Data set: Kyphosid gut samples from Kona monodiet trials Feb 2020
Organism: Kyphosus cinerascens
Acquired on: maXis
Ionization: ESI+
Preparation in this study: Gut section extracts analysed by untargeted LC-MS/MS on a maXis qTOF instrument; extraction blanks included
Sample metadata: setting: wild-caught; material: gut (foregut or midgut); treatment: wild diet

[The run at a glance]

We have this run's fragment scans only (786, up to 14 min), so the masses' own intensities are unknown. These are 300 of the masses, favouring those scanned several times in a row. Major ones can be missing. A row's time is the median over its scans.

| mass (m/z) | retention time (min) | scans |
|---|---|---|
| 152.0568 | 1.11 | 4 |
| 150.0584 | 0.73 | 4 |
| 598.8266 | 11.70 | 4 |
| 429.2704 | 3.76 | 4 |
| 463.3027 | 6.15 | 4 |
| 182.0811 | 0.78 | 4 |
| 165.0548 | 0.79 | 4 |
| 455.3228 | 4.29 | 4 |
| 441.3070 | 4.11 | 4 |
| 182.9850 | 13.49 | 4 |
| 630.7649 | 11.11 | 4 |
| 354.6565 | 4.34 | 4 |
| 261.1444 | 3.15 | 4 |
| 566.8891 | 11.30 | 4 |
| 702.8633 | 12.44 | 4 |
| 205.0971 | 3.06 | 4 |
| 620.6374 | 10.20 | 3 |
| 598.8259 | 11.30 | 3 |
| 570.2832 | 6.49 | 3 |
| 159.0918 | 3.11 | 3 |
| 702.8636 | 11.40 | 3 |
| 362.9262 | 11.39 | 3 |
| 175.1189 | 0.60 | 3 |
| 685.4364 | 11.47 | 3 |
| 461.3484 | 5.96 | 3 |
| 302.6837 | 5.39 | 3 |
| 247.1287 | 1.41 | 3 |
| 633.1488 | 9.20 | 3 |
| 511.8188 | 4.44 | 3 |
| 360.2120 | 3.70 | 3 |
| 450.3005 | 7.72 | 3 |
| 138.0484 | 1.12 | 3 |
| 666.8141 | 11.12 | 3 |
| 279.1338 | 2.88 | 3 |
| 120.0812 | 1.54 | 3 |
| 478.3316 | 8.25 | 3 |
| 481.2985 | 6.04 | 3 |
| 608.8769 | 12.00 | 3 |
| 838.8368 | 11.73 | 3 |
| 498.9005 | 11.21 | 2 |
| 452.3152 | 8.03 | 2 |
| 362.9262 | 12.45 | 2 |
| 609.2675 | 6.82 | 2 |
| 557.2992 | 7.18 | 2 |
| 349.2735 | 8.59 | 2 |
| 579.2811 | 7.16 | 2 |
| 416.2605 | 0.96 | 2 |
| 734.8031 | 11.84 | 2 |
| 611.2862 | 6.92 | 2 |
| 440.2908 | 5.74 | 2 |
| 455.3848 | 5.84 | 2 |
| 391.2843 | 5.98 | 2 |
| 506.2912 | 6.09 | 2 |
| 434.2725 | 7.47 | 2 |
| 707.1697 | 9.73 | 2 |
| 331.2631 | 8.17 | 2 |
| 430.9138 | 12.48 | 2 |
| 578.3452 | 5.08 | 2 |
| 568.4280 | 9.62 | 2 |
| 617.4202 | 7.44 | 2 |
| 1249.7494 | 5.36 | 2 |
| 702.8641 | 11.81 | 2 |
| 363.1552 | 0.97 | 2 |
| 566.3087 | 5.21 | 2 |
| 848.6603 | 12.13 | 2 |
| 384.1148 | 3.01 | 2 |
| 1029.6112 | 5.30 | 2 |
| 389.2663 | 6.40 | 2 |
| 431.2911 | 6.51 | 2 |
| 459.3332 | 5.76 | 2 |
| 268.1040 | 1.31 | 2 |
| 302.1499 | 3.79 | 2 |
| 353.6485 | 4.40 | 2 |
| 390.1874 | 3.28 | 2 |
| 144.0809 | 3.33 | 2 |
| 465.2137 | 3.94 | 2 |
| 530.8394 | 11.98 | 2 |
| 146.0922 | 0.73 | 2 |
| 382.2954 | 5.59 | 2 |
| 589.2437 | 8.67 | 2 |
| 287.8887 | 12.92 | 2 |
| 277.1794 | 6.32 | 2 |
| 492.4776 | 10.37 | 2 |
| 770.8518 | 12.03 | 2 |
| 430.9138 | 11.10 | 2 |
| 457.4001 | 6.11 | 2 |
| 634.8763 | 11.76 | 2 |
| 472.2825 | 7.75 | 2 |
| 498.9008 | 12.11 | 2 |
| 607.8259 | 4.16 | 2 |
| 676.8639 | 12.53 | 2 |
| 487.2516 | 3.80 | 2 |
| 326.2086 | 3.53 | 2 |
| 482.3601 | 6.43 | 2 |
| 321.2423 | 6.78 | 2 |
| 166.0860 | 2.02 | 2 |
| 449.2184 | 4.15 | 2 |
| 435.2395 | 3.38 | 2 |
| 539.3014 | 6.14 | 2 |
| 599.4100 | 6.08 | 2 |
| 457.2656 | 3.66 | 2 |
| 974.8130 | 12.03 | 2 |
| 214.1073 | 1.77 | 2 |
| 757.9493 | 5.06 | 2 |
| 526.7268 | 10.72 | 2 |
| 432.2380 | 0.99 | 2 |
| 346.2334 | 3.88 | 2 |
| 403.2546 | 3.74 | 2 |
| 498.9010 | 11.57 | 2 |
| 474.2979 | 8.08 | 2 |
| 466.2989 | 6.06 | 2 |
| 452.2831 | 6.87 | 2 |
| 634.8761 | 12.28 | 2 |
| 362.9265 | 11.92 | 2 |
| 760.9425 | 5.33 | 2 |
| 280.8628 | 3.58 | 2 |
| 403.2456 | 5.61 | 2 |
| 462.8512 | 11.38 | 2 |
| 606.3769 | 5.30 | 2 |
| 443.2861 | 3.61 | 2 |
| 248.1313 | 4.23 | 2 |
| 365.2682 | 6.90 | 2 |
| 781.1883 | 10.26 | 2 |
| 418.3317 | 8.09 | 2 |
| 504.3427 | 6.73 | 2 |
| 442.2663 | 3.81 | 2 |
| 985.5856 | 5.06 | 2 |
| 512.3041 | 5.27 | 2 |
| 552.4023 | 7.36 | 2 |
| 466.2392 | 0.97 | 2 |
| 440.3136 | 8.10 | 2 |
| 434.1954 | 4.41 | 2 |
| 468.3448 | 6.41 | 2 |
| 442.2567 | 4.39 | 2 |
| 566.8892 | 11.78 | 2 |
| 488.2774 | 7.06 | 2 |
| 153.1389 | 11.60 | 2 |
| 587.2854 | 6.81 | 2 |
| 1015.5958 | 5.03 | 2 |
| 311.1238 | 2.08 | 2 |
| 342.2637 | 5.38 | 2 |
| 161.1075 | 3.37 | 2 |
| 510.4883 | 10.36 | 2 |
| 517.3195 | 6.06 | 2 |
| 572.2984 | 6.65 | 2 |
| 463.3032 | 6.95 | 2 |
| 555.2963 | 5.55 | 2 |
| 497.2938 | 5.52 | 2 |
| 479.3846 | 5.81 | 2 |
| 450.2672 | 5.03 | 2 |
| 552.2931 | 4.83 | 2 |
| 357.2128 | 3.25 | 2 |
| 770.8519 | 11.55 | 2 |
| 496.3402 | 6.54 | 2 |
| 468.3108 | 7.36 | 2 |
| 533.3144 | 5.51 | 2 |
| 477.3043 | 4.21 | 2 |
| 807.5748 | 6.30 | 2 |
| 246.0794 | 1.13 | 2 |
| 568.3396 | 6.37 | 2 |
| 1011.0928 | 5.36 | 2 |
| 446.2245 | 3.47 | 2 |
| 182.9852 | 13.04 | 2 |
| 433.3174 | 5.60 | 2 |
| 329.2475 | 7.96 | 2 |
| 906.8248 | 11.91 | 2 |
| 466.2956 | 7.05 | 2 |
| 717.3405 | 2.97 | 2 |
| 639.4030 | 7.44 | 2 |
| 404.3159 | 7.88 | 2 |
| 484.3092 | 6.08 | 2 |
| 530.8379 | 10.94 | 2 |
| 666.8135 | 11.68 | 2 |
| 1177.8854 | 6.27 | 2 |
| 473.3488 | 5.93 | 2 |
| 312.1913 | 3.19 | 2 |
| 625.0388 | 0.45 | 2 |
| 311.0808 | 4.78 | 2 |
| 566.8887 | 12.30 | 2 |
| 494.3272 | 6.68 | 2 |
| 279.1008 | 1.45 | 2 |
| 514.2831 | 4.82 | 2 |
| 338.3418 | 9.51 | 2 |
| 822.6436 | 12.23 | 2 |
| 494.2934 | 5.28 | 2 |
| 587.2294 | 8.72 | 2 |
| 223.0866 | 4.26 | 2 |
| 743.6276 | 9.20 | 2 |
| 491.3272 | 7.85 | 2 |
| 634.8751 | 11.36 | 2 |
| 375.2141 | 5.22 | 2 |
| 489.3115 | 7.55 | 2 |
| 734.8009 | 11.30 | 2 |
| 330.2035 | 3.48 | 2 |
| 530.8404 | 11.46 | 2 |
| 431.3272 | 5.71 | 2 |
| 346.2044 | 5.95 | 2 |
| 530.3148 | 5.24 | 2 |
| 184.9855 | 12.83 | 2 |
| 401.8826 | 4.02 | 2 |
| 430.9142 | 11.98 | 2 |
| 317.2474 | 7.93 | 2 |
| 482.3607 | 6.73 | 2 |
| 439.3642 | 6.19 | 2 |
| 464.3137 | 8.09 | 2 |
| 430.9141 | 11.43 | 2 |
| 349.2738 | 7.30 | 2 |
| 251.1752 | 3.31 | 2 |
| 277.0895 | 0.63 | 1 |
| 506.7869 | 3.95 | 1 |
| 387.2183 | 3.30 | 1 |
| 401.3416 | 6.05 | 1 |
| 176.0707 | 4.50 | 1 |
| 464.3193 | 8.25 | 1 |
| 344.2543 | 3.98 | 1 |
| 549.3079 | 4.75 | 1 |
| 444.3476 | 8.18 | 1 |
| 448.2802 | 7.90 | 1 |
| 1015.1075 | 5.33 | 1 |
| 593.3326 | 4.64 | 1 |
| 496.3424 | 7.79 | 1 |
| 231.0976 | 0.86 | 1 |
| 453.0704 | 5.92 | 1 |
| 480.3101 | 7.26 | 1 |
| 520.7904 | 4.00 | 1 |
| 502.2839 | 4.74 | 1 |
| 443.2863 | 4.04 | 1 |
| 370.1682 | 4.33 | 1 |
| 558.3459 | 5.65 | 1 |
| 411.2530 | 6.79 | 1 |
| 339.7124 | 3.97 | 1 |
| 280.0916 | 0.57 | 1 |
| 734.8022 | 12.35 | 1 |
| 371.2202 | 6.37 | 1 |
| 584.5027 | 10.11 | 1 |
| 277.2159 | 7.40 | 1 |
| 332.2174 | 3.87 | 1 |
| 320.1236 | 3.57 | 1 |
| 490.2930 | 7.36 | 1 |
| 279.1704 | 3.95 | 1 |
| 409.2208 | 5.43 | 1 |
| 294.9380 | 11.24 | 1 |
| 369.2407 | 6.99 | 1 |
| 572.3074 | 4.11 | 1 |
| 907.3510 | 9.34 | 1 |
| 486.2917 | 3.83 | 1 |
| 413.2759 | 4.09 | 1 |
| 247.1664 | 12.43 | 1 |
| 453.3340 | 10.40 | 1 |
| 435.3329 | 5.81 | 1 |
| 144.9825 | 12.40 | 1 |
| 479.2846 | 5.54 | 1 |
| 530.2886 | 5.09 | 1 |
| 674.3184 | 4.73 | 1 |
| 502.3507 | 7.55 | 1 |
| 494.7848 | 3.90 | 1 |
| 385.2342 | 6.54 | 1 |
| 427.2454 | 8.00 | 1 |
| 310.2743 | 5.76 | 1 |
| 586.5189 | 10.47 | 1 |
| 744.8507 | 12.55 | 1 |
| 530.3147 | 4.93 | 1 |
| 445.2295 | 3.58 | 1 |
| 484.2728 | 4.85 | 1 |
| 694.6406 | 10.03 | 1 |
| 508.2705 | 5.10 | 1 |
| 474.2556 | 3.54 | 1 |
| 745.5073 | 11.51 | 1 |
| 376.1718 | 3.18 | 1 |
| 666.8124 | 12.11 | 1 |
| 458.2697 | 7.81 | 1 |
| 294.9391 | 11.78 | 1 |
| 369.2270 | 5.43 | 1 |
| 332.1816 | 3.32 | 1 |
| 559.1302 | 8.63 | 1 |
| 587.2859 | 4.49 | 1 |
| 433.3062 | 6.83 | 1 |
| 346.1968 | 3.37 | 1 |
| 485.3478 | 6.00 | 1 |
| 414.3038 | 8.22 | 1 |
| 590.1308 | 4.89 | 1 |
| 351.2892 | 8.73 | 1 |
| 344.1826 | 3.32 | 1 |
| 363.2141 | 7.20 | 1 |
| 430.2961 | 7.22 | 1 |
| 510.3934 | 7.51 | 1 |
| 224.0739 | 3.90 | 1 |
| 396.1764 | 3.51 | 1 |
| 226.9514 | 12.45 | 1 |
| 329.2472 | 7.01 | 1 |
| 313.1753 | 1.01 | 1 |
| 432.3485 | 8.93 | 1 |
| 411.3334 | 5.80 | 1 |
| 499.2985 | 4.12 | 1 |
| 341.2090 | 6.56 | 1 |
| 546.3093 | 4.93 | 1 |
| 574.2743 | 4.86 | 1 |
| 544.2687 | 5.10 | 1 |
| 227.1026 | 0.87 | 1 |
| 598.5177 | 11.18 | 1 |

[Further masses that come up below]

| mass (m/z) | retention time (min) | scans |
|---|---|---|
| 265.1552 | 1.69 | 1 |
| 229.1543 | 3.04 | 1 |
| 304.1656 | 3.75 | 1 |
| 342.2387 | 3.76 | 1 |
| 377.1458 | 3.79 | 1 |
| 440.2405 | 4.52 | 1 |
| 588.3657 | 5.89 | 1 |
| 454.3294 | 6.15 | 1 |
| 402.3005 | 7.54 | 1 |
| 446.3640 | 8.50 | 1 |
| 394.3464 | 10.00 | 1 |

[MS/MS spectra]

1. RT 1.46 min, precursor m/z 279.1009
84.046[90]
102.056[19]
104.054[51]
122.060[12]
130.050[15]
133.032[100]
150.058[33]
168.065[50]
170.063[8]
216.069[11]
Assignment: [M+H]+ of C10H18N2O5S, probably gamma-Glutamylmethionine, CSCCC(NC(=O)CCC(N)C(=O)O)C(=O)O. Estimated probability 0.76. Likely class: Carboxylic acids and derivatives.
Candidates for C10H18N2O5S [M+H]+, with the chance of each:
- gamma-Glutamylmethionine, CSCCC(NC(=O)CCC(N)C(=O)O)C(=O)O 76%
- other 24%
Fragment ions:
- m/z 216.069 C9H14NO3S+ loss of CH5NO2
- m/z 170.063 C8H12NOS+ loss of C2H7NO4
- m/z 168.065 C8H10NO3+
- m/z 150.058 C5H12NO2S+ loss of C5H7NO3
- m/z 133.032 C5H9O2S+ loss of C5H10N2O3
- m/z 130.050 C5H8NO3+ loss of C5H11NO2S
- m/z 122.060 C7H8NO+
- m/z 104.054 C4H10NS+ loss of C6H9NO5
- m/z 102.056 C4H8NO2+ loss of C6H11NO3S

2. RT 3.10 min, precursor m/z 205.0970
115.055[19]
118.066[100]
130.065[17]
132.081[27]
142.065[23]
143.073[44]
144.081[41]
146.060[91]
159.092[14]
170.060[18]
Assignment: C11H12N2O2, seen as [M+H]+. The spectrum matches Tryptophan, NC(Cc1c[nH]c2ccccc12)C(=O)O (MSI level 2). (Indoles and derivatives).
Fragment ions:
- m/z 170.060 C11H8NO+ loss of H2O + NH3
- m/z 159.092 C10H11N2+ tryptophan immonium
- m/z 146.060 C9H8NO+ loss of C2H5NO
- m/z 144.081 C10H10N+ loss of CH3NO2
- m/z 143.073 C10H9N+•
- m/z 142.065 C10H8N+ loss of CH5NO2
- m/z 132.081 C9H10N+ loss of C2H3NO2
- m/z 130.065 C9H8N+ indolylmethyl (quinolinium)
- m/z 118.066 C8H8N+ loss of C3H5NO2
- m/z 115.055 C9H7+ loss of C2H6N2O2

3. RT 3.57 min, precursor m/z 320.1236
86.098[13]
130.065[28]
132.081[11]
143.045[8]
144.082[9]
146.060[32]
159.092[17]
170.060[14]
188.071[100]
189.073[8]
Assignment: [M+H]+ of C15H17N3O5; a weak lead is aspartyltryptophan, NC(CC(=O)O)C(=O)NC(Cc1c[nH]c2ccccc12)C(=O)O or something close to it. Estimated probability 0.59. Likely class: Carboxylic acids and derivatives.
Fragment ions:
- m/z 188.071 C11H10NO2+ loss of C4H8N2O3
- m/z 170.060 C11H8NO+ loss of C4H10N2O4
- m/z 159.092 C10H11N2+ loss of C5H7NO5
- m/z 146.060 C9H8NO+ loss of C6H10N2O4
- m/z 144.082 C10H10N+ loss of C5H8N2O5
- m/z 143.045 C5H7N2O3+ loss of C10H11NO2
- m/z 132.081 C9H10N+ loss of C6H8N2O5
- m/z 130.065 C9H8N+ loss of C6H10N2O5

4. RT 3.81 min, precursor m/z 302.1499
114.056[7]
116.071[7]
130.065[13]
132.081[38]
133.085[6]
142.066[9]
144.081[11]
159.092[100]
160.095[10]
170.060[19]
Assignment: Level 3: C16H19N3O3 | [M+H]+ | trp-pro or isomer | NC(Cc1c[nH]c2ccccc12)C(=O)N1CCCC1C(=O)O. Class: Organic acids and derivatives / Carboxylic acids and derivatives.
Fragment ions:
- m/z 170.060 C11H8NO+ loss of C5H12N2O2
- m/z 159.092 C10H11N2+ loss of C6H9NO3
- m/z 144.081 C10H10N+ loss of C6H10N2O3
- m/z 132.081 C9H10N+ loss of C7H10N2O3

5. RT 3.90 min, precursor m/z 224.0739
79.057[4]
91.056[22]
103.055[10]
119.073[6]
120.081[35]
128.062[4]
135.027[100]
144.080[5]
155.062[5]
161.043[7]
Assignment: [M+H]+ of C11H13NO2S; best candidate, uncertain: 2-benzyl-1,3-thiazolidine-4-carboxylic acid, O=C(O)C1CSC(Cc2ccccc2)N1. Estimated probability 0.66. Likely class: Carboxylic acids and derivatives.
Candidates for C11H13NO2S [M+H]+, with the chance of each:
- 2-benzyl-1,3-thiazolidine-4-carboxylic acid, O=C(O)C1CSC(Cc2ccccc2)N1 66%
- 2-(4-methylphenyl)-1,3-thiazolidine-4-carboxylic acid, Cc1ccc(C2NC(C(=O)O)CS2)cc1 4%
- other 30%
Fragment ions:
- m/z 161.043 C10H9S+ loss of CH5NO2
- m/z 144.080 C10H10N+ loss of CH4O2S
- m/z 135.027 C8H7S+ loss of C3H7NO2
- m/z 120.081 C8H10N+ loss of C3H4O2S
- m/z 103.055 C8H7+ loss of C3H7NO2S

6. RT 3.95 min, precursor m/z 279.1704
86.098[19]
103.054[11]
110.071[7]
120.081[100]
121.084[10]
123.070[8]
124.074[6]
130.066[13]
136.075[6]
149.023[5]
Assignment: [M+H]+ of C15H22N2O3; a weak lead is 2-[[(2S)-2-amino-3-phenylpropanoyl]amino]hexanoic acid, CCCCC(NC(=O)C(N)Cc1ccccc1)C(=O)O or something close to it. Estimated probability 0.52. Likely class: Carboxylic acids and derivatives. This scan alone may not settle the call.
Fragment ions:
- m/z 149.023 C8H5O3+ loss of C7H18N2
- m/z 136.075 C8H10NO+ loss of C7H13NO2
- m/z 130.066 C9H8N+ loss of C6H15NO3
- m/z 120.081 C8H10N+ loss of C7H13NO3
- m/z 103.054 C8H7+ loss of C7H16N2O3
- m/z 86.098 C5H12N+ loss of C10H11NO3

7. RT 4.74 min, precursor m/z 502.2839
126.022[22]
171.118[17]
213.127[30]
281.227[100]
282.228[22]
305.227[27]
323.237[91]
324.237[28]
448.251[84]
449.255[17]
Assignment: [M+H]+ of C25H43NO7S; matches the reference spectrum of CC(CC(=O)NCCS(=O)(=O)O)C1CCC2C3C(O)CC4CC(O)CCC4(C)C3CC(O)C12C.
Fragment ions:
- m/z 448.251 C25H38NO4S+ loss of 3 H2O
- m/z 324.237 C19H34NOS+ loss of C6H10O6
- m/z 323.237 C23H31O+
- m/z 305.227 C23H29+
- m/z 171.118 C13H15+
- m/z 126.022 C2H8NO3S+

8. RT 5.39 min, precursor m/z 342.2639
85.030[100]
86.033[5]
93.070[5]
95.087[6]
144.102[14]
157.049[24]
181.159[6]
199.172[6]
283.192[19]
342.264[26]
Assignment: acylcarnitine; CAR 12:1; C19H35NO4; [M+H]+. The chain is known only by its carbons and double bonds.
Fragment ions:
- m/z 342.264 precursor
- m/z 181.159 C12H21O+ loss of C7H15NO3
- m/z 157.049 C7H9O4+ loss of C12H27N
- m/z 144.102 C7H14NO2+ loss of C12H22O2
- m/z 93.070 C7H9+

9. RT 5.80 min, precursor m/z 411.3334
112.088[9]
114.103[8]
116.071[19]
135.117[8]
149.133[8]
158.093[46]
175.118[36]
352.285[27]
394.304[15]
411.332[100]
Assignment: Tentatively the lipid FA 16:1 amide of arginine (C22H42N4O3, [M+H]+). Estimated probability 0.63.
Fragment ions:
- m/z 411.332 precursor
- m/z 352.285 C21H38NO3+ loss of CH5N3
- m/z 175.118 C6H15N4O2+
- m/z 158.093 C6H12N3O2+
- m/z 149.133 C11H17+
- m/z 135.117 C10H15+
- m/z 116.071 C5H10NO2+
- m/z 114.103 C5H12N3+

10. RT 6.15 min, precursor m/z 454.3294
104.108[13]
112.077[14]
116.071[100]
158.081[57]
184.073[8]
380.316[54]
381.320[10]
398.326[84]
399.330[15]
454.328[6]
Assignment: Likely the lipid LPC O-14:0 (C22H48NO6P, [M+H]+). Estimated probability 0.75.
Fragment ions:
- m/z 454.328 precursor
- m/z 158.081 C7H12NO3+
- m/z 116.071 C5H10NO2+
- m/z 112.077 C6H10NO+
- m/z 104.108 C5H14NO+

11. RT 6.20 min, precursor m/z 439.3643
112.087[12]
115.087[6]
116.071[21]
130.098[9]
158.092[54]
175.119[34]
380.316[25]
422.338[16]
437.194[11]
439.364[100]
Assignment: Likely the lipid FA 18:1 amide of arginine (C24H46N4O3, [M+H]+). Estimated probability 0.85.
Fragment ions:
- m/z 439.364 precursor
- m/z 422.338 C24H44N3O3+ loss of NH3
- m/z 380.316 C23H42NO3+ loss of CH5N3
- m/z 175.119 C6H15N4O2+
- m/z 158.092 C6H12N3O2+
- m/z 130.098 C5H12N3O+
- m/z 116.071 C5H10NO2+
- m/z 115.087 C5H11N2O+
- m/z 112.087 C5H10N3+

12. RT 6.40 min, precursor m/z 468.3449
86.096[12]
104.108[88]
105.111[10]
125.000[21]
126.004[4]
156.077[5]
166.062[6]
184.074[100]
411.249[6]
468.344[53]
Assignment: Likely the lipid LPC O-15:0 (C23H50NO6P, [M+H]+). Estimated probability 0.79.
Fragment ions:
- m/z 468.344 precursor
- m/z 184.074 C5H15NO4P+
- m/z 166.062 C5H13NO3P+
- m/z 125.000 C2H6O4P+
- m/z 104.108 C5H14NO+
- m/z 86.096 C5H12N+

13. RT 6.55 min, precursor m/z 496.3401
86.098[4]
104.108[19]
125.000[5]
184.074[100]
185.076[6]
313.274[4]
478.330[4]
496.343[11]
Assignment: lysophosphatidylcholine; LPC 16:0; C24H50NO7P; [M+H]+. Branching and the place of the chain on the backbone are not determined.
Fragment ions:
- m/z 496.343 precursor
- m/z 478.330 C24H49NO6P+ loss of H2O
- m/z 313.274 C19H37O3+ loss of C5H14NO4P
- m/z 184.074 C5H15NO4P+
- m/z 125.000 C2H6O4P+
- m/z 104.108 C5H14NO+

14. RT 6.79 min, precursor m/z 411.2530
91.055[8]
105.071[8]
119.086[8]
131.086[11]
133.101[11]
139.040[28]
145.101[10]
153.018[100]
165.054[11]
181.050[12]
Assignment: [M+H]+ of C26H34O4; a weak lead is CCC=CCC=CCC=CCC=CCC=CCCCC(=O)c1c(O)cc(O)cc1O or something close to it. Estimated probability 0.52.
Candidates, with the chance of each:
- CCC=CCC=CCC=CCC=CCC=CCCCC(=O)c1c(O)cc(O)cc1O as [M+H]+ 37%
- CCCC(O)CC=CCC=CCC=CCC=CCCCC(=O)c1c(O)cc(O)cc1O as [M+H-H2O]+ 3%
- other 60%
Fragment ions:
- m/z 181.050 C9H9O4+
- m/z 165.054 C9H9O3+
- m/z 153.018 C7H5O4+
- m/z 145.101 C11H13+
- m/z 139.040 C7H7O3+
- m/z 133.101 C10H13+
- m/z 131.086 C10H11+
- m/z 119.086 C9H11+
- m/z 105.071 C8H9+
- m/z 91.055 C7H7+

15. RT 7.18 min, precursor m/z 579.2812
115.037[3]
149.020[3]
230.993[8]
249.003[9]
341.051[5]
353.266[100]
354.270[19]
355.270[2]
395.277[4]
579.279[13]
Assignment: Likely the lipid SQMG 16:0 (C25H48O11S, [M+Na]+). Estimated probability 0.75.
Fragment ions:
- m/z 579.279 precursor
- m/z 353.266 C19H38NaO4+
- m/z 341.051 C9H18NaO10S+

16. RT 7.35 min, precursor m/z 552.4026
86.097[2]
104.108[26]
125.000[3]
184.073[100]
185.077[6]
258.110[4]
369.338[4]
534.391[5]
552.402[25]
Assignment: [M+H]+ of LPC 20:0, C28H58NO7P (rule-based lipid annotation). The spectrum gives chain length, not branching or attachment site.
Fragment ions:
- m/z 552.402 precursor
- m/z 369.338 C23H45O3+ loss of C5H14NO4P
- m/z 184.073 C5H15NO4P+
- m/z 104.108 C5H14NO+

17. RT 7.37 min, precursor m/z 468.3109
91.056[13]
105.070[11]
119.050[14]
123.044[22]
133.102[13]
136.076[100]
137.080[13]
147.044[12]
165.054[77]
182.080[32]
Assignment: FA 20:4 amide of tyrosine, C29H41NO4, [M+H]+ (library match). The chain is known only by its carbons and double bonds. (N-acyl amide).
Fragment ions:
- m/z 165.054 C9H9O3+
- m/z 147.044 C9H7O2+
- m/z 136.076 C8H10NO+
- m/z 133.102 C10H13+
- m/z 123.044 C7H7O2+
- m/z 119.050 C8H7O+
- m/z 105.070 C8H9+

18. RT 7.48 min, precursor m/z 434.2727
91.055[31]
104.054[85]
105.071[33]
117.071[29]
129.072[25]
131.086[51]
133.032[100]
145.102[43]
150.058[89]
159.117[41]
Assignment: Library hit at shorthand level: FA 20:5 amide of methionine | C25H39NO3S | [M+H]+. Class: N-acyl amide.
Fragment ions:
- m/z 159.117 C12H15+
- m/z 150.058 C5H12NO2S+
- m/z 145.102 C11H13+
- m/z 133.032 C5H9O2S+
- m/z 131.086 C10H11+
- m/z 117.071 C9H9+
- m/z 105.071 C8H9+
- m/z 104.054 C4H10NS+
- m/z 91.055 C7H7+

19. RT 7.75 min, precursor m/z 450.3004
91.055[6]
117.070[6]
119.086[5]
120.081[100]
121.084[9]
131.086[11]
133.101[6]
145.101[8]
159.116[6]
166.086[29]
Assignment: C29H39NO3, seen as [M+H]+: FA 20:5 amide of phenylalanine. The chain is known only by its carbons and double bonds. Class: N-acyl amide.
Fragment ions:
- m/z 166.086 C9H12NO2+
- m/z 159.116 C12H15+
- m/z 145.101 C11H13+
- m/z 133.101 C10H13+
- m/z 131.086 C10H11+
- m/z 120.081 C8H10N+
- m/z 119.086 C9H11+
- m/z 117.070 C9H9+
- m/z 91.055 C7H7+

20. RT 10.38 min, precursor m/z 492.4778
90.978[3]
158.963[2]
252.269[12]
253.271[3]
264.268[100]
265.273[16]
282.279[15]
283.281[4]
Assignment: [M+H-H2O]+ of Cer 18:1;O2/14:0, C32H63NO3 (rule-based lipid annotation).
Fragment ions:
- m/z 264.268 C18H34N+
- m/z 252.269 C17H34N+

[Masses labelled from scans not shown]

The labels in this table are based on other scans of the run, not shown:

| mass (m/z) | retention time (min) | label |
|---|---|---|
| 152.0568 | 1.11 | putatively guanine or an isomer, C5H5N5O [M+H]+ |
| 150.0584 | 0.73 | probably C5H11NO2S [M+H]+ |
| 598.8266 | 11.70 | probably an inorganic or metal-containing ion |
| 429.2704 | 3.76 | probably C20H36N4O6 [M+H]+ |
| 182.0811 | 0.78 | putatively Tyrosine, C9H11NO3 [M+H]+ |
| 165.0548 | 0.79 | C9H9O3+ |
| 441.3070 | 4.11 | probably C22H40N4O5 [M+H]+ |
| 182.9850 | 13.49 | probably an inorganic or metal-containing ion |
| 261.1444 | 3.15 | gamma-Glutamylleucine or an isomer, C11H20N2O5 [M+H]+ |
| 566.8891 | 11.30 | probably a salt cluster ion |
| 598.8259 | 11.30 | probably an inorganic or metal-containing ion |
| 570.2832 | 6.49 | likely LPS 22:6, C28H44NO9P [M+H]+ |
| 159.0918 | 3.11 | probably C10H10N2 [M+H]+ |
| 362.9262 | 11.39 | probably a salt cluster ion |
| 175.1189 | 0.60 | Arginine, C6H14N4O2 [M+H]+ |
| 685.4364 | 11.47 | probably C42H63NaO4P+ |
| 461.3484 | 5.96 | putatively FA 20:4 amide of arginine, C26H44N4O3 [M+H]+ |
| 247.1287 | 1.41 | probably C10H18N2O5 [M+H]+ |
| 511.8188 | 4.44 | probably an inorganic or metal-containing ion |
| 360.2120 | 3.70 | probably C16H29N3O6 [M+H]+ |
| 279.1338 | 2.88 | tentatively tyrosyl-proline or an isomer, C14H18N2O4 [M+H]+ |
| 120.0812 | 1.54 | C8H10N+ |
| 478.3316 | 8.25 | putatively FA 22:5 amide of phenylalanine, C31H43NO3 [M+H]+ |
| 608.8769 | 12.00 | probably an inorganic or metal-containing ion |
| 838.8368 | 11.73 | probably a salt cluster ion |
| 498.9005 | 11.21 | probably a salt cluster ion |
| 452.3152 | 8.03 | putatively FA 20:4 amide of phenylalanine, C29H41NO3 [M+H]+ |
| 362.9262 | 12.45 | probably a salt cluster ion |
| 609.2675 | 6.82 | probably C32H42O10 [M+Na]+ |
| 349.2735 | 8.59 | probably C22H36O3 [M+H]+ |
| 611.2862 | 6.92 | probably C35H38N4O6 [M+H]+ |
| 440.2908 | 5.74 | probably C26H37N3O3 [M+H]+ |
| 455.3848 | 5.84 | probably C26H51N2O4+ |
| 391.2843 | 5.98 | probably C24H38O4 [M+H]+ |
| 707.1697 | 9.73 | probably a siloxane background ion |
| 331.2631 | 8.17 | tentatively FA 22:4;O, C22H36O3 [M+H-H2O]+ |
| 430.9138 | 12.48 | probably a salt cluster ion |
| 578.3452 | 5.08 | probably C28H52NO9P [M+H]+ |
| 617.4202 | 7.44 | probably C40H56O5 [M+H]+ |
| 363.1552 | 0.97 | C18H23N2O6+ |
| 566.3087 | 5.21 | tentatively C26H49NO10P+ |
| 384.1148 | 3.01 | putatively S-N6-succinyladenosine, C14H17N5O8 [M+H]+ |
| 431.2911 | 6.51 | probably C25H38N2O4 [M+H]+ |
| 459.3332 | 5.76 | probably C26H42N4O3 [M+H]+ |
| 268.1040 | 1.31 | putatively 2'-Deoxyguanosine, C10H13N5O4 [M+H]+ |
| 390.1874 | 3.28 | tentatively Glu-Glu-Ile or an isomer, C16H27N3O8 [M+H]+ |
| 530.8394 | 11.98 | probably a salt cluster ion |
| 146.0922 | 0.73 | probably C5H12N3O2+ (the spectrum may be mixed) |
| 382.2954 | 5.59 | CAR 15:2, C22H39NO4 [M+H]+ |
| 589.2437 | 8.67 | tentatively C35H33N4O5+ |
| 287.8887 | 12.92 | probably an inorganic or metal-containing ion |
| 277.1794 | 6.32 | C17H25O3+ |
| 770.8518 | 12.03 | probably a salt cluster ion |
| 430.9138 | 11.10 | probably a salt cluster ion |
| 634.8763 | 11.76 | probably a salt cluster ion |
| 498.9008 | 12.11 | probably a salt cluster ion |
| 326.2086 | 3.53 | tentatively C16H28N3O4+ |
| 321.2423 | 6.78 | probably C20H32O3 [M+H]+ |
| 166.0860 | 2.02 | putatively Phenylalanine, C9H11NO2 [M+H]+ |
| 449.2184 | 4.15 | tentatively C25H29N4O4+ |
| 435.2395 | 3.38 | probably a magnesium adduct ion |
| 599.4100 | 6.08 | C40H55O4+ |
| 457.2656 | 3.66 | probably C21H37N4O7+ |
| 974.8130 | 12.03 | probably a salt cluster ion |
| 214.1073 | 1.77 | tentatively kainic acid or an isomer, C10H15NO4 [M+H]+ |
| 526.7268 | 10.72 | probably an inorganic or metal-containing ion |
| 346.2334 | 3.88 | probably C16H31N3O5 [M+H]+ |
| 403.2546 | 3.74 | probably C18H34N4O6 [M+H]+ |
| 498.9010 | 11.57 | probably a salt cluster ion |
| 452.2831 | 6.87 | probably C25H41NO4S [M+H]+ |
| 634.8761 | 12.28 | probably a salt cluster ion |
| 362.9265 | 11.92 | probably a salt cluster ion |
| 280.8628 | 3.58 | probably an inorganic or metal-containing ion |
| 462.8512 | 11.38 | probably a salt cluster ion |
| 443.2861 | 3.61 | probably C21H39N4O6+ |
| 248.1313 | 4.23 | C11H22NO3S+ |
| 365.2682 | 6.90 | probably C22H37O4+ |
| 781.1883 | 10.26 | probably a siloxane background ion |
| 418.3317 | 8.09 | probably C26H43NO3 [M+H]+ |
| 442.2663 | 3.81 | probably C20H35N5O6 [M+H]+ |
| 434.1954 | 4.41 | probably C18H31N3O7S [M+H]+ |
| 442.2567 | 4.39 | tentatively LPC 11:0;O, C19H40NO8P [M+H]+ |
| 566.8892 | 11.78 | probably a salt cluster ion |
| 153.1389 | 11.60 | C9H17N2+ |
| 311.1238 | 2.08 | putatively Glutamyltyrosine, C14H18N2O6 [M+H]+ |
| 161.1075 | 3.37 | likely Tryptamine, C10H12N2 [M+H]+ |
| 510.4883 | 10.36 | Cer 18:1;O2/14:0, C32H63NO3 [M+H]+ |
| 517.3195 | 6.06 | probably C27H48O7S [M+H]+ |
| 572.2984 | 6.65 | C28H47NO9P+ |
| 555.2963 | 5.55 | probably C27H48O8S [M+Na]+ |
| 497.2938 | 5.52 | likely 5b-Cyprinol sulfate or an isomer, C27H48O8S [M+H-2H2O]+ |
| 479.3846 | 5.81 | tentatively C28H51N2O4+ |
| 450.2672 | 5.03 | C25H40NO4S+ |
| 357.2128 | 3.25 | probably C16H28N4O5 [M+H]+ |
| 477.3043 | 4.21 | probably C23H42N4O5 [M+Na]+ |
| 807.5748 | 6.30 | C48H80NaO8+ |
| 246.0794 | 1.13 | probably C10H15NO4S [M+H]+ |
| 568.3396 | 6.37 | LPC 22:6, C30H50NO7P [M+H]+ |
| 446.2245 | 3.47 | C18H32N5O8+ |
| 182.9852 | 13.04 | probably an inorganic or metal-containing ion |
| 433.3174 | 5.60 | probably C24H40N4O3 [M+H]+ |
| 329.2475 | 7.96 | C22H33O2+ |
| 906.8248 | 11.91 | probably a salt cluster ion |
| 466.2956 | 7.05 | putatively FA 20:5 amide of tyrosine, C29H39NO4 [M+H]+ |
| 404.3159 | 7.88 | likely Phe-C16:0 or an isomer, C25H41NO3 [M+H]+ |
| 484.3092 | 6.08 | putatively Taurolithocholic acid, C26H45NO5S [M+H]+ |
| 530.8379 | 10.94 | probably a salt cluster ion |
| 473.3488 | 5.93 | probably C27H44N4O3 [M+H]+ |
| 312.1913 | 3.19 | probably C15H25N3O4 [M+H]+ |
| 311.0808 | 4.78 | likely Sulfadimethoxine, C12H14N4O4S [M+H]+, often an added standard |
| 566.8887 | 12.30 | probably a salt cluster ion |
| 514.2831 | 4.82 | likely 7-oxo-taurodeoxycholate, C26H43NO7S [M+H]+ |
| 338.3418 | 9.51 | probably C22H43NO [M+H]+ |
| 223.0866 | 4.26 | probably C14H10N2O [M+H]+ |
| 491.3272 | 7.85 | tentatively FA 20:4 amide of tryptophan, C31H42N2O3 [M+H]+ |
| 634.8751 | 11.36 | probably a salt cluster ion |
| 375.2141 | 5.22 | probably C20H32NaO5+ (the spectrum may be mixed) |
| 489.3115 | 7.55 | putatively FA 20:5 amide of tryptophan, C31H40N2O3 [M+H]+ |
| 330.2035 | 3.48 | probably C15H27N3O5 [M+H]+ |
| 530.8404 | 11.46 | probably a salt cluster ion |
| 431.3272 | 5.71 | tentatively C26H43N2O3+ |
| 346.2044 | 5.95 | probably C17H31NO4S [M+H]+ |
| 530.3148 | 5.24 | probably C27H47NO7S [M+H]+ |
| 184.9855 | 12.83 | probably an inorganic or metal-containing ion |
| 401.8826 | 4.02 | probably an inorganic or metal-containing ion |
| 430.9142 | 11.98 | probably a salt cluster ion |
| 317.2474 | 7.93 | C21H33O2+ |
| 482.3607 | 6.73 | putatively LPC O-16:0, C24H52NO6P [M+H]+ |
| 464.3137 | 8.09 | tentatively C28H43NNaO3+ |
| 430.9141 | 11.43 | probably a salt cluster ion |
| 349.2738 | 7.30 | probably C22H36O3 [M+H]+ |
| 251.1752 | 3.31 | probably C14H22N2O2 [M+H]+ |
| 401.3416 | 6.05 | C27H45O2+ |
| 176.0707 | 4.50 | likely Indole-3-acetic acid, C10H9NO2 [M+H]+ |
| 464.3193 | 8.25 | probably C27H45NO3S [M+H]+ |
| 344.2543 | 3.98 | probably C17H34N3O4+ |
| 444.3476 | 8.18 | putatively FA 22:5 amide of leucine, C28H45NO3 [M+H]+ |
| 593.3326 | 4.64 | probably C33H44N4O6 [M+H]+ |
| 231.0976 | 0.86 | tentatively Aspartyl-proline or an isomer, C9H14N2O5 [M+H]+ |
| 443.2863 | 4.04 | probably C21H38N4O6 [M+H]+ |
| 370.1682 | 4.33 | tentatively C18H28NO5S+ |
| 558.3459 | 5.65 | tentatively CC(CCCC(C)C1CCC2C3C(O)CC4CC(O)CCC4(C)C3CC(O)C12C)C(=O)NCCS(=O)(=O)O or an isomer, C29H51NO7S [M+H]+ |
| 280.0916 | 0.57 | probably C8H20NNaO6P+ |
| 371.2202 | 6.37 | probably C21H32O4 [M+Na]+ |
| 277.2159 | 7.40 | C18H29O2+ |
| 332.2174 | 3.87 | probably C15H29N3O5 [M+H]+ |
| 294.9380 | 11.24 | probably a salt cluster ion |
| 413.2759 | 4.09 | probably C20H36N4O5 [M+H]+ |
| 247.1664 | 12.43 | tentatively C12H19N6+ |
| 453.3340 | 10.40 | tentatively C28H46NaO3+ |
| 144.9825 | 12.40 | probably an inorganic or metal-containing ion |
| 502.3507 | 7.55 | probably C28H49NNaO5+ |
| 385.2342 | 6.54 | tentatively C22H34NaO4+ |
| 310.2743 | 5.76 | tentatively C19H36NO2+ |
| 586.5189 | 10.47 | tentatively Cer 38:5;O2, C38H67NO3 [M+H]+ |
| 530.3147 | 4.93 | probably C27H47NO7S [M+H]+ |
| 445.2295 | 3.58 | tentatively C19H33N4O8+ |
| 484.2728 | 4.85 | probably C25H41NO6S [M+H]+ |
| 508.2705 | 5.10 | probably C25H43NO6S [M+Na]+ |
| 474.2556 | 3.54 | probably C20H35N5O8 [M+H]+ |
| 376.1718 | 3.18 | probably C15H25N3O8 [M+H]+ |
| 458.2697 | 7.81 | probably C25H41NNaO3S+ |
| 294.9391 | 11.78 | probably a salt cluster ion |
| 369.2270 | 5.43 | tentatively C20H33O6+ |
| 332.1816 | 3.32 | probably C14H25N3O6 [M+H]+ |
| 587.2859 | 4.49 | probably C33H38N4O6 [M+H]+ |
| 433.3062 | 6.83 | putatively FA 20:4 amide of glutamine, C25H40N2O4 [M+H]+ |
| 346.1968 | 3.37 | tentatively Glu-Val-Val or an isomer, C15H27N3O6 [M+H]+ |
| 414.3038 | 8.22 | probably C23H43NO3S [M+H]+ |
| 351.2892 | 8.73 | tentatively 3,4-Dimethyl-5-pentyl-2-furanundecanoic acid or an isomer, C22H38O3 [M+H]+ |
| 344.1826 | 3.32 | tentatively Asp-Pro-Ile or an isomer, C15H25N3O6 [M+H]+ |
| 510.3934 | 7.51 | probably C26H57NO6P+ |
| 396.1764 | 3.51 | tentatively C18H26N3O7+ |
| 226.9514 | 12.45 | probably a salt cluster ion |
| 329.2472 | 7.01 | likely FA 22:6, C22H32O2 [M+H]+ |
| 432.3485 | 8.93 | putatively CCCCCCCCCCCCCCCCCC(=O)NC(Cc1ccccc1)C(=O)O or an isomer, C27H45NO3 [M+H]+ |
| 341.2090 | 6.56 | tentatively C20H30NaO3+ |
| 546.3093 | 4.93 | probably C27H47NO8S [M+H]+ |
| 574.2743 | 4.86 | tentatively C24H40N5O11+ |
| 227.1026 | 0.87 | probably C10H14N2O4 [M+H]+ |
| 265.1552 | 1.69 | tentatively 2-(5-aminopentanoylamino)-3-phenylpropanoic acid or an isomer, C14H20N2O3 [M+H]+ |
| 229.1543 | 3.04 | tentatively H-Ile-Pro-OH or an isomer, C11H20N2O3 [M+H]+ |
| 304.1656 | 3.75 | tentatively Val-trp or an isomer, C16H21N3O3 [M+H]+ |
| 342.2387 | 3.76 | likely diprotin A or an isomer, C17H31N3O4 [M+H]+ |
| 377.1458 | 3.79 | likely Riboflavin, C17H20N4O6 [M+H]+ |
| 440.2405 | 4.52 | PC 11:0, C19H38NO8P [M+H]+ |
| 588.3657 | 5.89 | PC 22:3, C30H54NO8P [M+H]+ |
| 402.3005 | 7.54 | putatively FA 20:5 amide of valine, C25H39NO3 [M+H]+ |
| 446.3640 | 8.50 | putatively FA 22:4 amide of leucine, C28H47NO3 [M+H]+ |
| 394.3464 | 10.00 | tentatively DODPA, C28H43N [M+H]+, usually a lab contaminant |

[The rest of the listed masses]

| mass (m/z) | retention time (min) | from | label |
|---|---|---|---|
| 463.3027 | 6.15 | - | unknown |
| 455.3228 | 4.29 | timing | probably [M+H]+ of the molecule that gives 477.3043 (C23H42N4O5) |
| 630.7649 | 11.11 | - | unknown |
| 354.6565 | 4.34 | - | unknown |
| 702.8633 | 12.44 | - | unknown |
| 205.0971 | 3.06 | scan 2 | putatively Tryptophan, C11H12N2O2 [M+H]+ |
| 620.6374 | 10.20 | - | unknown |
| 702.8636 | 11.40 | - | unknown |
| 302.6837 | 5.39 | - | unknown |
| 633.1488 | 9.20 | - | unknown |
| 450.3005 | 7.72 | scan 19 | putatively FA 20:5 amide of phenylalanine, C29H39NO3 [M+H]+ |
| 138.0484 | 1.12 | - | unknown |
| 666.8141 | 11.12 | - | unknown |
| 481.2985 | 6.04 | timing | probably [M+H-2H2O]+ of the molecule that gives 517.3195 (C27H48O7S) |
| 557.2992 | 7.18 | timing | probably [M+H]+ of the molecule that gives 579.2811 (likely SQMG 16:0) |
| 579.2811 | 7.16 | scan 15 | likely SQMG 16:0, C25H48O11S [M+Na]+ |
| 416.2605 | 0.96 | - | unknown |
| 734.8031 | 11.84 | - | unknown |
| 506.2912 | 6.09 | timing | probably [M+Na]+ of the molecule that gives 484.3092 (putatively Taurolithocholic acid) |
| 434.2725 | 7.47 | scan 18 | putatively FA 20:5 amide of methionine, C25H39NO3S [M+H]+ |
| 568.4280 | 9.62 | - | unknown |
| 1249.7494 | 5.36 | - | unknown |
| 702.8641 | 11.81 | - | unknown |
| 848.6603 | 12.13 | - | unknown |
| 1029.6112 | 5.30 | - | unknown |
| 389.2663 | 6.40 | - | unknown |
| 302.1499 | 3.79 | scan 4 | tentatively trp-pro or an isomer, C16H19N3O3 [M+H]+ |
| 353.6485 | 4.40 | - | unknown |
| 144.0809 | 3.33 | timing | probably [M+H-NH3]+ of the molecule that gives 161.1075 (likely Tryptamine) |
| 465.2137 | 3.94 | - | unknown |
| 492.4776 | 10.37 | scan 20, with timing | probably [M+H-H2O]+ of the molecule that gives 510.4883 (Cer 18:1;O2/14:0) |
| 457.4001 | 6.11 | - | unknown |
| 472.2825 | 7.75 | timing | probably [M+Na]+ of the molecule that gives 450.3005 (putatively FA 20:5 amide of phenylalanine) |
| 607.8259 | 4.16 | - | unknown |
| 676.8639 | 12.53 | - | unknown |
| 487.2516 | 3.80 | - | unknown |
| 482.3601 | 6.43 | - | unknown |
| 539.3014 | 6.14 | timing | probably [M+Na]+ of the molecule that gives 517.3195 (C27H48O7S) |
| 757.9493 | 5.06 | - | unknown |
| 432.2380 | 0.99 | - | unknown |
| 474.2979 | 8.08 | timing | probably [M+Na]+ of the molecule that gives 452.3152 (putatively FA 20:4 amide of phenylalanine) |
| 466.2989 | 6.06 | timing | probably [M+H-H2O]+ of the molecule that gives 484.3092 (putatively Taurolithocholic acid) |
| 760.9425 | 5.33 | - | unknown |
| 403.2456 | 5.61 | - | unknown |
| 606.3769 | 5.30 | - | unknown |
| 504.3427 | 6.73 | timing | probably [M+Na]+ of the molecule that gives 482.3607 (putatively LPC O-16:0) |
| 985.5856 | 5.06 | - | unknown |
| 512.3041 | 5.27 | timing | probably [M+H-H2O]+ of the molecule that gives 530.3148 (C27H47NO7S) |
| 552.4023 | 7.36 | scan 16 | LPC 20:0, C28H58NO7P [M+H]+ |
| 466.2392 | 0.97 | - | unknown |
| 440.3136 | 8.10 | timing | probably [M+Na]+ of the molecule that gives 418.3317 (C26H43NO3) |
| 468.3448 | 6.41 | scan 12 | likely LPC O-15:0, C23H50NO6P [M+H]+ |
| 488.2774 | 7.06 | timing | probably [M+Na]+ of the molecule that gives 466.2956 (putatively FA 20:5 amide of tyrosine) |
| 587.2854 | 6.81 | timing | probably [M+H]+ of the molecule that gives 609.2675 (C32H42O10) |
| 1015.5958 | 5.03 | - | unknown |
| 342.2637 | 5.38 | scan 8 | CAR 12:1, C19H35NO4 [M+H]+ |
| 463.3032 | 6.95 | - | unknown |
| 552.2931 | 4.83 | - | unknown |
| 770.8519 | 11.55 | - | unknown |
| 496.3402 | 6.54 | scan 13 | LPC 16:0, C24H50NO7P [M+H]+ |
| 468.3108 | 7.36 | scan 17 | putatively FA 20:4 amide of tyrosine, C29H41NO4 [M+H]+ |
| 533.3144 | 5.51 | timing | probably [M+H]+ of the molecule that gives 555.2963 (C27H48O8S) |
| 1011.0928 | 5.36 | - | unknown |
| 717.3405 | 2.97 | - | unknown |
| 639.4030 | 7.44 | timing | probably [M+Na]+ of the molecule that gives 617.4202 (C40H56O5) |
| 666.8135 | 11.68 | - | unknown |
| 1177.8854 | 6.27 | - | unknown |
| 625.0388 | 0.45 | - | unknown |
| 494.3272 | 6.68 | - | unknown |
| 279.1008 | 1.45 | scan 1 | likely gamma-Glutamylmethionine, C10H18N2O5S [M+H]+ |
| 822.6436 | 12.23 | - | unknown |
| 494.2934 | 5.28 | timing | probably [M+H-2H2O]+ of the molecule that gives 530.3148 (C27H47NO7S) |
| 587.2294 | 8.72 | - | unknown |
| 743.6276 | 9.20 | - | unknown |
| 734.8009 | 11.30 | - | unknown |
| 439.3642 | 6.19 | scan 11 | likely FA 18:1 amide of arginine, C24H46N4O3 [M+H]+ |
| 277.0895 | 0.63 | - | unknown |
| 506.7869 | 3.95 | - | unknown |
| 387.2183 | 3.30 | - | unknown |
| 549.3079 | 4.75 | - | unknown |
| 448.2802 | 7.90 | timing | probably [M+2Na-H]+ of the molecule that gives 404.3159 (likely Phe-C16:0 or an isomer) |
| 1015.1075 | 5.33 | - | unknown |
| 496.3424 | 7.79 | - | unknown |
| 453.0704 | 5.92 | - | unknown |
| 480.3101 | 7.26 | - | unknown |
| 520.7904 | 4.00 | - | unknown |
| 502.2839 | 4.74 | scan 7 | putatively CC(CC(=O)NCCS(=O)(=O)O)C1CCC2C3C(O)CC4CC(O)CCC4(C)C3CC(O)C12C, C25H43NO7S [M+H]+ |
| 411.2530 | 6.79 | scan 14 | tentatively CCC=CCC=CCC=CCC=CCC=CCCCC(=O)c1c(O)cc(O)cc1O or an isomer, C26H34O4 [M+H]+ |
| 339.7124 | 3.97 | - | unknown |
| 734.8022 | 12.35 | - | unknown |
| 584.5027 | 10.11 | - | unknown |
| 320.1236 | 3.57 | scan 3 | tentatively aspartyltryptophan or an isomer, C15H17N3O5 [M+H]+ |
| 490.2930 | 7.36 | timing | probably [M+Na]+ of the molecule that gives 468.3108 (putatively FA 20:4 amide of tyrosine) |
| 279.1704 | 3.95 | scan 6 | tentatively 2-[[(2S)-2-amino-3-phenylpropanoyl]amino]hexanoic acid or an isomer, C15H22N2O3 [M+H]+ |
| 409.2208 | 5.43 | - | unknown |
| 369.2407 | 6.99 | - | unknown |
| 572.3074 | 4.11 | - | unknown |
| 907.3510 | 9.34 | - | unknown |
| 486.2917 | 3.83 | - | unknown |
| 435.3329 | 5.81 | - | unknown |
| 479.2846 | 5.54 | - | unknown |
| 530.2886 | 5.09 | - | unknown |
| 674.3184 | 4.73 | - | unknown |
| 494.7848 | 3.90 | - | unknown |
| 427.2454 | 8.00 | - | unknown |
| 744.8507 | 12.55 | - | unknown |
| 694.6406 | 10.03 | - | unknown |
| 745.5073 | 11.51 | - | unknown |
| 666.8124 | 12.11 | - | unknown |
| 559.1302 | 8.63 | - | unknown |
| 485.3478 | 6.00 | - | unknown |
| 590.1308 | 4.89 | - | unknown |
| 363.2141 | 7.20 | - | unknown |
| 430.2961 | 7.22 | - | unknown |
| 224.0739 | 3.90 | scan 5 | tentatively 2-benzyl-1,3-thiazolidine-4-carboxylic acid, C11H13NO2S [M+H]+ |
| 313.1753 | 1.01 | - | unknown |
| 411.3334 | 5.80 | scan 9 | tentatively FA 16:1 amide of arginine, C22H42N4O3 [M+H]+ |
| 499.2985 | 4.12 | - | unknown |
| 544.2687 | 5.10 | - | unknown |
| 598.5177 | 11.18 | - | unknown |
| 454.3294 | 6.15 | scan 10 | likely LPC O-14:0, C22H48NO6P [M+H]+ |

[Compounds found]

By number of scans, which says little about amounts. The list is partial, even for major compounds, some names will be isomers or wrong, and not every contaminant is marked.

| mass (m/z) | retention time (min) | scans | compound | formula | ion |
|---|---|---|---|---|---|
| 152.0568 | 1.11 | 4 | putatively guanine or an isomer | C5H5N5O | [M+H]+ |
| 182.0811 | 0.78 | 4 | putatively Tyrosine | C9H11NO3 | [M+H]+ |
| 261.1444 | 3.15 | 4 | gamma-Glutamylleucine or an isomer | C11H20N2O5 | [M+H]+ |
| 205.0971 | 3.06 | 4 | putatively Tryptophan | C11H12N2O2 | [M+H]+ |
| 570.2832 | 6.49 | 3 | likely LPS 22:6 | C28H44NO9P | [M+H]+ |
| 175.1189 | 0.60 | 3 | Arginine | C6H14N4O2 | [M+H]+ |
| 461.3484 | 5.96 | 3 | putatively FA 20:4 amide of arginine | C26H44N4O3 | [M+H]+ |
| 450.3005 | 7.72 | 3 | putatively FA 20:5 amide of phenylalanine | C29H39NO3 | [M+H]+ |
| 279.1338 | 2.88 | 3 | tentatively tyrosyl-proline or an isomer | C14H18N2O4 | [M+H]+ |
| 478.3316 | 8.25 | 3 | putatively FA 22:5 amide of phenylalanine | C31H43NO3 | [M+H]+ |
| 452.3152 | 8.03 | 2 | putatively FA 20:4 amide of phenylalanine | C29H41NO3 | [M+H]+ |
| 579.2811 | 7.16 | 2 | likely SQMG 16:0 | C25H48O11S | [M+Na]+ |
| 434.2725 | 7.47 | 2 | putatively FA 20:5 amide of methionine | C25H39NO3S | [M+H]+ |
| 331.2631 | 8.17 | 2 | tentatively FA 22:4;O | C22H36O3 | [M+H-H2O]+ |
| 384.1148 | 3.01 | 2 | putatively S-N6-succinyladenosine | C14H17N5O8 | [M+H]+ |
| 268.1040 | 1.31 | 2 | putatively 2'-Deoxyguanosine | C10H13N5O4 | [M+H]+ |
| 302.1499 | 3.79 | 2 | tentatively trp-pro or an isomer | C16H19N3O3 | [M+H]+ |
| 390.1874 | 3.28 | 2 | tentatively Glu-Glu-Ile or an isomer | C16H27N3O8 | [M+H]+ |
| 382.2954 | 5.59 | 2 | CAR 15:2 | C22H39NO4 | [M+H]+ |
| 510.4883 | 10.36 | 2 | Cer 18:1;O2/14:0 | C32H63NO3 | [M+H]+ |
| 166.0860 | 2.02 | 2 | putatively Phenylalanine | C9H11NO2 | [M+H]+ |
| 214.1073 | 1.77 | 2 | tentatively kainic acid or an isomer | C10H15NO4 | [M+H]+ |
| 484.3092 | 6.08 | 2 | putatively Taurolithocholic acid | C26H45NO5S | [M+H]+ |
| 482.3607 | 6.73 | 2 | putatively LPC O-16:0 | C24H52NO6P | [M+H]+ |
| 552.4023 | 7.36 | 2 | LPC 20:0 | C28H58NO7P | [M+H]+ |
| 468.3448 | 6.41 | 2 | likely LPC O-15:0 | C23H50NO6P | [M+H]+ |
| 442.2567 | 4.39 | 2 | tentatively LPC 11:0;O | C19H40NO8P | [M+H]+ |
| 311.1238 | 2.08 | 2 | putatively Glutamyltyrosine | C14H18N2O6 | [M+H]+ |
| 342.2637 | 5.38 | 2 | CAR 12:1 | C19H35NO4 | [M+H]+ |
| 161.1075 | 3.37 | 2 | likely Tryptamine | C10H12N2 | [M+H]+ |
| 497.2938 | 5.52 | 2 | likely 5b-Cyprinol sulfate or an isomer | C27H48O8S | [M+H-2H2O]+ |
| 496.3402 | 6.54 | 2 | LPC 16:0 | C24H50NO7P | [M+H]+ |
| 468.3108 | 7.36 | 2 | putatively FA 20:4 amide of tyrosine | C29H41NO4 | [M+H]+ |
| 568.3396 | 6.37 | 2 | LPC 22:6 | C30H50NO7P | [M+H]+ |
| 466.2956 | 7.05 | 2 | putatively FA 20:5 amide of tyrosine | C29H39NO4 | [M+H]+ |
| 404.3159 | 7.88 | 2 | likely Phe-C16:0 or an isomer | C25H41NO3 | [M+H]+ |
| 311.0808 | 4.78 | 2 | likely Sulfadimethoxine, often an added standard | C12H14N4O4S | [M+H]+ |
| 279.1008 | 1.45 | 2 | likely gamma-Glutamylmethionine | C10H18N2O5S | [M+H]+ |
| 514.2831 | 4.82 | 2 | likely 7-oxo-taurodeoxycholate | C26H43NO7S | [M+H]+ |
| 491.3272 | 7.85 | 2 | tentatively FA 20:4 amide of tryptophan | C31H42N2O3 | [M+H]+ |
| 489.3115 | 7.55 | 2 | putatively FA 20:5 amide of tryptophan | C31H40N2O3 | [M+H]+ |
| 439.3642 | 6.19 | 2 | likely FA 18:1 amide of arginine | C24H46N4O3 | [M+H]+ |
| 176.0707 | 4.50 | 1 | likely Indole-3-acetic acid | C10H9NO2 | [M+H]+ |
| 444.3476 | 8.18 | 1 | putatively FA 22:5 amide of leucine | C28H45NO3 | [M+H]+ |
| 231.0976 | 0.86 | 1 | tentatively Aspartyl-proline or an isomer | C9H14N2O5 | [M+H]+ |
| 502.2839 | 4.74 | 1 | putatively CC(CC(=O)NCCS(=O)(=O)O)C1CCC2C3C(O)CC4CC(O)CCC4(C)C3CC(O)C12C | C25H43NO7S | [M+H]+ |
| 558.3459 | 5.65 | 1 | tentatively CC(CCCC(C)C1CCC2C3C(O)CC4CC(O)CCC4(C)C3CC(O)C12C)C(=O)NCCS(=O)(=O)O or an isomer | C29H51NO7S | [M+H]+ |
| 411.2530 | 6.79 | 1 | tentatively CCC=CCC=CCC=CCC=CCC=CCCCC(=O)c1c(O)cc(O)cc1O or an isomer | C26H34O4 | [M+H]+ |
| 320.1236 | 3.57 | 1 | tentatively aspartyltryptophan or an isomer | C15H17N3O5 | [M+H]+ |
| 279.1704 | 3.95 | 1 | tentatively 2-[[(2S)-2-amino-3-phenylpropanoyl]amino]hexanoic acid or an isomer | C15H22N2O3 | [M+H]+ |
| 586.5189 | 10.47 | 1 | tentatively Cer 38:5;O2 | C38H67NO3 | [M+H]+ |
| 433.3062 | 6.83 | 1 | putatively FA 20:4 amide of glutamine | C25H40N2O4 | [M+H]+ |
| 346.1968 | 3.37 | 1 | tentatively Glu-Val-Val or an isomer | C15H27N3O6 | [M+H]+ |
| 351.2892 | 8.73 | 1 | tentatively 3,4-Dimethyl-5-pentyl-2-furanundecanoic acid or an isomer | C22H38O3 | [M+H]+ |
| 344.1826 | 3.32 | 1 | tentatively Asp-Pro-Ile or an isomer | C15H25N3O6 | [M+H]+ |
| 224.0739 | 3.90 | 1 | tentatively 2-benzyl-1,3-thiazolidine-4-carboxylic acid | C11H13NO2S | [M+H]+ |
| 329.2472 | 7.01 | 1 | likely FA 22:6 | C22H32O2 | [M+H]+ |
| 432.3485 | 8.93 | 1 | putatively CCCCCCCCCCCCCCCCCC(=O)NC(Cc1ccccc1)C(=O)O or an isomer | C27H45NO3 | [M+H]+ |
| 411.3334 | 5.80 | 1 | tentatively FA 16:1 amide of arginine | C22H42N4O3 | [M+H]+ |
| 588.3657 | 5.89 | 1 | PC 22:3 | C30H54NO8P | [M+H]+ |
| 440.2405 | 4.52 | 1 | PC 11:0 | C19H38NO8P | [M+H]+ |
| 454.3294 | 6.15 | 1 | likely LPC O-14:0 | C22H48NO6P | [M+H]+ |
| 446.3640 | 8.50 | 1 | putatively FA 22:4 amide of leucine | C28H47NO3 | [M+H]+ |
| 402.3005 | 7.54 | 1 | putatively FA 20:5 amide of valine | C25H39NO3 | [M+H]+ |
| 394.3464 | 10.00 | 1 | tentatively DODPA, usually a lab contaminant | C28H43N | [M+H]+ |
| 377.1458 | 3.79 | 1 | likely Riboflavin | C17H20N4O6 | [M+H]+ |
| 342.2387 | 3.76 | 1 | likely diprotin A or an isomer | C17H31N3O4 | [M+H]+ |
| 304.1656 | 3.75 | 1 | tentatively Val-trp or an isomer | C16H21N3O3 | [M+H]+ |
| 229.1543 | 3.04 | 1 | tentatively H-Ile-Pro-OH or an isomer | C11H20N2O3 | [M+H]+ |
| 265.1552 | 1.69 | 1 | tentatively 2-(5-aminopentanoylamino)-3-phenylpropanoic acid or an isomer | C14H20N2O3 | [M+H]+ |